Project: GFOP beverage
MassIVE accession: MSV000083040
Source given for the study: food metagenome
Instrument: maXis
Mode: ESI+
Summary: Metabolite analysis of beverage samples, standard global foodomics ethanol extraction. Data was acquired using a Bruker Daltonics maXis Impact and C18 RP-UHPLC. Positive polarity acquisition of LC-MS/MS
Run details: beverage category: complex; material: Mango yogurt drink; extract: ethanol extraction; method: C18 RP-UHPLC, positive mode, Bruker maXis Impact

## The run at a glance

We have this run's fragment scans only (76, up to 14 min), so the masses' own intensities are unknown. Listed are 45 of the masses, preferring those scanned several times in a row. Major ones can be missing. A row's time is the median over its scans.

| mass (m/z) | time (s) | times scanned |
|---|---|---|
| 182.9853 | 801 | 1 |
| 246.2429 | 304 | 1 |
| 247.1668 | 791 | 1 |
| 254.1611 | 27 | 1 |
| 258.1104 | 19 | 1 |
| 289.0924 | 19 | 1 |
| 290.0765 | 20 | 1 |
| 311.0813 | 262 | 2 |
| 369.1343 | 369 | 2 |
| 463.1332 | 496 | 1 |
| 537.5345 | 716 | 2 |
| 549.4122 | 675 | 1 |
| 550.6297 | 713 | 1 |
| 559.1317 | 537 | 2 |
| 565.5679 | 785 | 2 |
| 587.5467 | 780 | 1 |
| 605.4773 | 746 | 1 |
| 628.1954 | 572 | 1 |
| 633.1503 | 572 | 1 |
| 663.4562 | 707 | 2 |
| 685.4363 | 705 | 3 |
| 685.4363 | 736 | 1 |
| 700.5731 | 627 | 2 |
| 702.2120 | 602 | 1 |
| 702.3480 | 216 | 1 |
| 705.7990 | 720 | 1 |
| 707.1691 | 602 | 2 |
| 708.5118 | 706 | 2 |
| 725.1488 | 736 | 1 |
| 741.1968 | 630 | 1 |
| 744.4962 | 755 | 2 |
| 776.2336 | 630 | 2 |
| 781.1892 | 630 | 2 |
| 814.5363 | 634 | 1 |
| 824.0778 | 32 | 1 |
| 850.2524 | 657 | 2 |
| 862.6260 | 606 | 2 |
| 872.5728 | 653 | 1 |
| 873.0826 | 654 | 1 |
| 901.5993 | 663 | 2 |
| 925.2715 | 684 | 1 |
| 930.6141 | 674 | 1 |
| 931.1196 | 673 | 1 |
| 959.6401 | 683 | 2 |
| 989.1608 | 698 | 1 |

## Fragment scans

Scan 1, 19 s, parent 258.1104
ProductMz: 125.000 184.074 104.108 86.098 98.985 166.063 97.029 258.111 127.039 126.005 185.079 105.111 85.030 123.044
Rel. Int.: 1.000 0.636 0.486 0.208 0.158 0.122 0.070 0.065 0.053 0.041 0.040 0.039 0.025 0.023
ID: C8H20NO6P, seen as [M+H]+. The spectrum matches Glycero-3-phosphocholine, C(O)C(O)COP(=O)([O-])OCC[N+](C)(C)C (MSI level 2). Class: Lipids and lipid-like molecules / Glycerophospholipids.
Peak formulas, by exact mass: 258.111: C8H21NO6P+ (precursor); 184.074: C5H15NO4P+ phosphocholine head group; 166.063: C5H13NO3P+ from *P(=O)([O-])OCC[N+](C)(C)C; 125.000: C2H6O4P+ loss of C6H15NO2; 104.108: C5H14NO+ choline; 98.985: H4O4P+ loss of C8H17NO2

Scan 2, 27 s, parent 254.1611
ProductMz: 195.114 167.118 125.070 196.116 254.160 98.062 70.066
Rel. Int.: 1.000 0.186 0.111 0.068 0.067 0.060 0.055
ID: [M+H]+ of C11H19N5O2; a weak lead is Verpacamide A, NC(N)=NCCCC1NC(=O)C2CCCN2C1=O or something close to it. Class: Carboxylic acids and derivatives.
Peak formulas, by exact mass: 254.160: C11H20N5O2+ (precursor); 195.114: C10H15N2O2+ loss of CH5N3; 167.118: C9H15N2O+ loss of C2H5N3O; 125.070: C6H9N2O+ loss of C5H11N3O; 70.066: C4H8N+ loss of C7H12N4O2

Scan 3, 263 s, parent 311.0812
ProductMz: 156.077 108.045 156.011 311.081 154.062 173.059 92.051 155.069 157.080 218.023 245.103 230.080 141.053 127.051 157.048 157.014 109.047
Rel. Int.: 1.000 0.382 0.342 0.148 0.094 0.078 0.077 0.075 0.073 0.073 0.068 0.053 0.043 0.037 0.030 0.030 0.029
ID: Likely Sulfadimethoxine, COc1cc(NS(=O)(=O)c2ccc(N)cc2)nc(OC)n1 (C12H14N4O4S, [M+H]+). Class: Benzene and substituted derivatives.
Possible structures for C12H14N4O4S [M+H]+ (probability): 0.79 Sulfadimethoxine, COc1cc(NS(=O)(=O)c2ccc(N)cc2)nc(OC)n1; 0.09 sulphamoprine, COc1cc(OC)nc(NS(=O)(=O)c2ccc(N)cc2)n1; 0.05 Sulfadoxine, COc1ncnc(NS(=O)(=O)c2ccc(N)cc2)c1OC; 0.07 other
Peak formulas, by exact mass: 311.081: C12H15N4O4S+ (precursor); 245.103: C12H13N4O2+ loss of H2O2S; 218.023: C6H8N3O4S+ from *S(=O)(=O)Nc1cc(OC)nc(OC)n1; 156.077: C6H10N3O2+ from *Nc1cc(OC)nc(OC)n1; 156.011: C6H6NO2S+ from *S(=O)(=O)c1ccc(N)cc1; 155.069: C8H11O3+ loss of C4H4N4OS; 154.062: C6H8N3O2+ from *Nc1cc(OC)nc(OC)n1; 108.045: C6H6NO+

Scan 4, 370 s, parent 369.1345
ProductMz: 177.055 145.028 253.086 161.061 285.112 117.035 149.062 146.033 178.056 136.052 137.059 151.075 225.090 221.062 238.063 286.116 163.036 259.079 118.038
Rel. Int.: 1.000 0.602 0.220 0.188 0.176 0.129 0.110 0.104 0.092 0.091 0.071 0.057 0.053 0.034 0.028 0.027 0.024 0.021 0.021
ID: Level 2: curcumin | C21H20O6 | [M+H]+ | COc1cc(C=CC(=O)CC(=O)C=Cc2ccc(O)c(OC)c2)ccc1O The isomer COc1cc(C=CC(=O)C=C(O)C=Cc2ccc(O)c(OC)c2)ccc1O fits about as well. Compound class: Phenylpropanoids and polyketides / Diarylheptanoids.
Peak formulas, by exact mass: 285.112: C17H17O4+ loss of C4H4O2; 253.086: C16H13O3+ loss of C5H8O3; 225.090: C15H13O2+ loss of C6H8O4; 177.055: C10H9O3+ loss of C11H12O3; 151.075: C9H11O2+; 145.028: C9H5O2+; 137.059: C8H9O2+

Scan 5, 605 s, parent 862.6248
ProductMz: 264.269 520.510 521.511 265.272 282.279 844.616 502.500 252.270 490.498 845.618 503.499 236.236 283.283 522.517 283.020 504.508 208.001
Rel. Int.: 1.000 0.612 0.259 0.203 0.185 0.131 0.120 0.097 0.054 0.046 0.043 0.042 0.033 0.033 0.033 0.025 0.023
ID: Hex2Cer 18:1;O2/16:0, C46H87NO13, [M+H]+ (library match). Belongs to dihexosylceramide.
Peak formulas, by exact mass: 844.616: C46H86NO12+ loss of H2O; 520.510: C34H66NO2+; 502.500: C34H64NO+; 490.498: C33H64NO+; 282.279: C18H36NO+; 264.269: C18H34N+; 252.270: C17H34N+

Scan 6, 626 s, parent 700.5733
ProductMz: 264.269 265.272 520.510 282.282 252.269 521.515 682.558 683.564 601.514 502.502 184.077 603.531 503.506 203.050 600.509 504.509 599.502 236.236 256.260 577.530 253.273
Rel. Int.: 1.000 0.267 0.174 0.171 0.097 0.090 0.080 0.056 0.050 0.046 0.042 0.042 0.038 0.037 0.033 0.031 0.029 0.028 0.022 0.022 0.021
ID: hexosylceramide; HexCer 18:1;O2/16:0; C40H77NO8; [M+H]+.
Peak formulas, by exact mass: 682.558: C40H76NO7+ loss of H2O; 603.531: C39H71O4+; 520.510: C34H66NO2+ loss of C6H12O6; 264.269: C18H34N+; 252.269: C17H34N+

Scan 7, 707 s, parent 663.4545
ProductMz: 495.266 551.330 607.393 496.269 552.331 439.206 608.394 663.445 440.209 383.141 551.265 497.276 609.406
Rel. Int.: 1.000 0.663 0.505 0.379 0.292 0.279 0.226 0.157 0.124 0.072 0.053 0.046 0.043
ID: C42H63O4P, seen as [M+H]+. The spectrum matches Tris(2,4-di-tert-butylphenyl)phosphate, CC(C)(C)c1ccc(OP(=O)(Oc2ccc(C(C)(C)C)cc2C(C)(C)C)Oc2ccc(C(C)(C)C)cc2C(C)(C)C)c(C(C)(C)C)c1 (MSI level 2). (Organic acids and derivatives > Organic phosphoric acids and derivatives).
Peak formulas, by exact mass: 607.393: C38H56O4P+ loss of C4H8; 551.330: C34H48O4P+ loss of C8H16; 495.266: C30H40O4P+ loss of C12H24; 439.206: C26H32O4P+; 383.141: C22H24O4P+

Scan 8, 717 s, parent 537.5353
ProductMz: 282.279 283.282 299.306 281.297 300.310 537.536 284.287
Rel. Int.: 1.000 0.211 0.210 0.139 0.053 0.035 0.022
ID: [M+H]+ of C34H68N2O2; a weak lead is N-[2-(hexadecanoylamino)ethyl]hexadecanamide, CCCCCCCCCCCCCCCC(=O)NCCNC(=O)CCCCCCCCCCCCCCC or something close to it. Class: Fatty Acyls.
Peak formulas, by exact mass: 537.536: C34H69N2O2+ (precursor); 299.306: C18H39N2O+; 282.279: C18H36NO+; 281.297: C18H37N2+

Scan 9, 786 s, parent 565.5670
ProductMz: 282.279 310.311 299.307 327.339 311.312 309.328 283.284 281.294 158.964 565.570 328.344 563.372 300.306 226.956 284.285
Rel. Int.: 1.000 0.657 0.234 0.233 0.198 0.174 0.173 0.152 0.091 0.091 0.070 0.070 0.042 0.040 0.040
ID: C36H73N2O2+; most likely C36H72N2O2 as [M+H]+. No structure assigned. Class: Fatty Acyls.
Possible structures for C36H72N2O2 [M+H]+ (probability): 0.60 N-[2-(hexadecanoylamino)ethyl]octadecanamide, CCCCCCCCCCCCCCCCCC(=O)NCCNC(=O)CCCCCCCCCCCCCCC; 0.40 other
Peak formulas, by exact mass: 565.570: C36H73N2O2+ (precursor); 327.339: C20H43N2O+; 310.311: C20H40NO+; 309.328: C20H41N2+; 299.307: C18H39N2O+; 282.279: C18H36NO+; 281.294: C18H37N2+

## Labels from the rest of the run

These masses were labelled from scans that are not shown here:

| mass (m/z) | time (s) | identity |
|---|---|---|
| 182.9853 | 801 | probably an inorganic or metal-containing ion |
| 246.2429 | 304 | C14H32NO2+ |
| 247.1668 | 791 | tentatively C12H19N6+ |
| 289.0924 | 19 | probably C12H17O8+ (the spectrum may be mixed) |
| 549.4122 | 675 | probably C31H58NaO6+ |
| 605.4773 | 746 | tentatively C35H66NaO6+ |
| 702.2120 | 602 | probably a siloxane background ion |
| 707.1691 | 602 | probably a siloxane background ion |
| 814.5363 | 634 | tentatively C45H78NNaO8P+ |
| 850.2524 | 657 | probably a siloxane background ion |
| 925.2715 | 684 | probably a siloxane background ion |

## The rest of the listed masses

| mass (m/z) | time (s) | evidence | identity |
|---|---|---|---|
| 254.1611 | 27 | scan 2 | tentatively Verpacamide A or an isomer, C11H19N5O2 [M+H]+ |
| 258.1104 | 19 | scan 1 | putatively Glycero-3-phosphocholine, C8H20NO6P [M+H]+ |
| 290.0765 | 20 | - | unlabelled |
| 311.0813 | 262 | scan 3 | likely Sulfadimethoxine, C12H14N4O4S [M+H]+, often an added standard |
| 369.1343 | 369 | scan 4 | putatively curcumin or an isomer, C21H20O6 [M+H]+ |
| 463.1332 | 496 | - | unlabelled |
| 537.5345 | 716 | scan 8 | tentatively N-[2-(hexadecanoylamino)ethyl]hexadecanamide or an isomer, C34H68N2O2 [M+H]+, usually a lab contaminant |
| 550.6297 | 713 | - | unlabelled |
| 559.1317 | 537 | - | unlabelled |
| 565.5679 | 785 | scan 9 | probably C36H72N2O2 [M+H]+ |
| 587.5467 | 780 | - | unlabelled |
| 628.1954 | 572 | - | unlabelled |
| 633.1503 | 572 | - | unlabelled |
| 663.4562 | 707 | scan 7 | putatively Tris(2,4-di-tert-butylphenyl)phosphate, C42H63O4P [M+H]+, usually a lab contaminant |
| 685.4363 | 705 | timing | probably [M+Na]+ of the molecule that gives 663.4562 (putatively Tris(2,4-di-tert-butylphenyl)phosphate), usually a lab contaminant |
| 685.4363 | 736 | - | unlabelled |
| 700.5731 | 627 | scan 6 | HexCer 18:1;O2/16:0, C40H77NO8 [M+H]+ |
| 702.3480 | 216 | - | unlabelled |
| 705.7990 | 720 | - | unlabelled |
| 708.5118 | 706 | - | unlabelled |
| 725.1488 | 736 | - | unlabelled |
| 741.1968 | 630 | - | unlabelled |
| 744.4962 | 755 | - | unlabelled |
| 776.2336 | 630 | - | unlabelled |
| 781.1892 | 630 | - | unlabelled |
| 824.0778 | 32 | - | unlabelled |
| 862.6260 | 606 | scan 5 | putatively Hex2Cer 18:1;O2/16:0, C46H87NO13 [M+H]+ |
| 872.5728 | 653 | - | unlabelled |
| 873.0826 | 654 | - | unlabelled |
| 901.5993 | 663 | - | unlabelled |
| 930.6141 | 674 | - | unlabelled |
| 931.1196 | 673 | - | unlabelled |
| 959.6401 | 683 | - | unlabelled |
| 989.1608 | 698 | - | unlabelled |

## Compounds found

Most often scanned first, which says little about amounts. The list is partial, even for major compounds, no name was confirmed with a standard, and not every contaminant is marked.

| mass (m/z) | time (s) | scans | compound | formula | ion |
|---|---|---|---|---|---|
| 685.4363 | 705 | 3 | putatively Tris(2,4-di-tert-butylphenyl)phosphate, usually a lab contaminant | C42H63O4P | probably [M+Na]+ |
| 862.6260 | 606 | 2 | putatively Hex2Cer 18:1;O2/16:0 | C46H87NO13 | [M+H]+ |
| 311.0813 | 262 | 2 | likely Sulfadimethoxine, often an added standard | C12H14N4O4S | [M+H]+ |
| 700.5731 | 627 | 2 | HexCer 18:1;O2/16:0 | C40H77NO8 | [M+H]+ |
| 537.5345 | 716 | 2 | tentatively N-[2-(hexadecanoylamino)ethyl]hexadecanamide or an isomer, usually a lab contaminant | C34H68N2O2 | [M+H]+ |
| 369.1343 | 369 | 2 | putatively curcumin or an isomer | C21H20O6 | [M+H]+ |
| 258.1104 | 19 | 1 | putatively Glycero-3-phosphocholine | C8H20NO6P | [M+H]+ |
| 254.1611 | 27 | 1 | tentatively Verpacamide A or an isomer | C11H19N5O2 | [M+H]+ |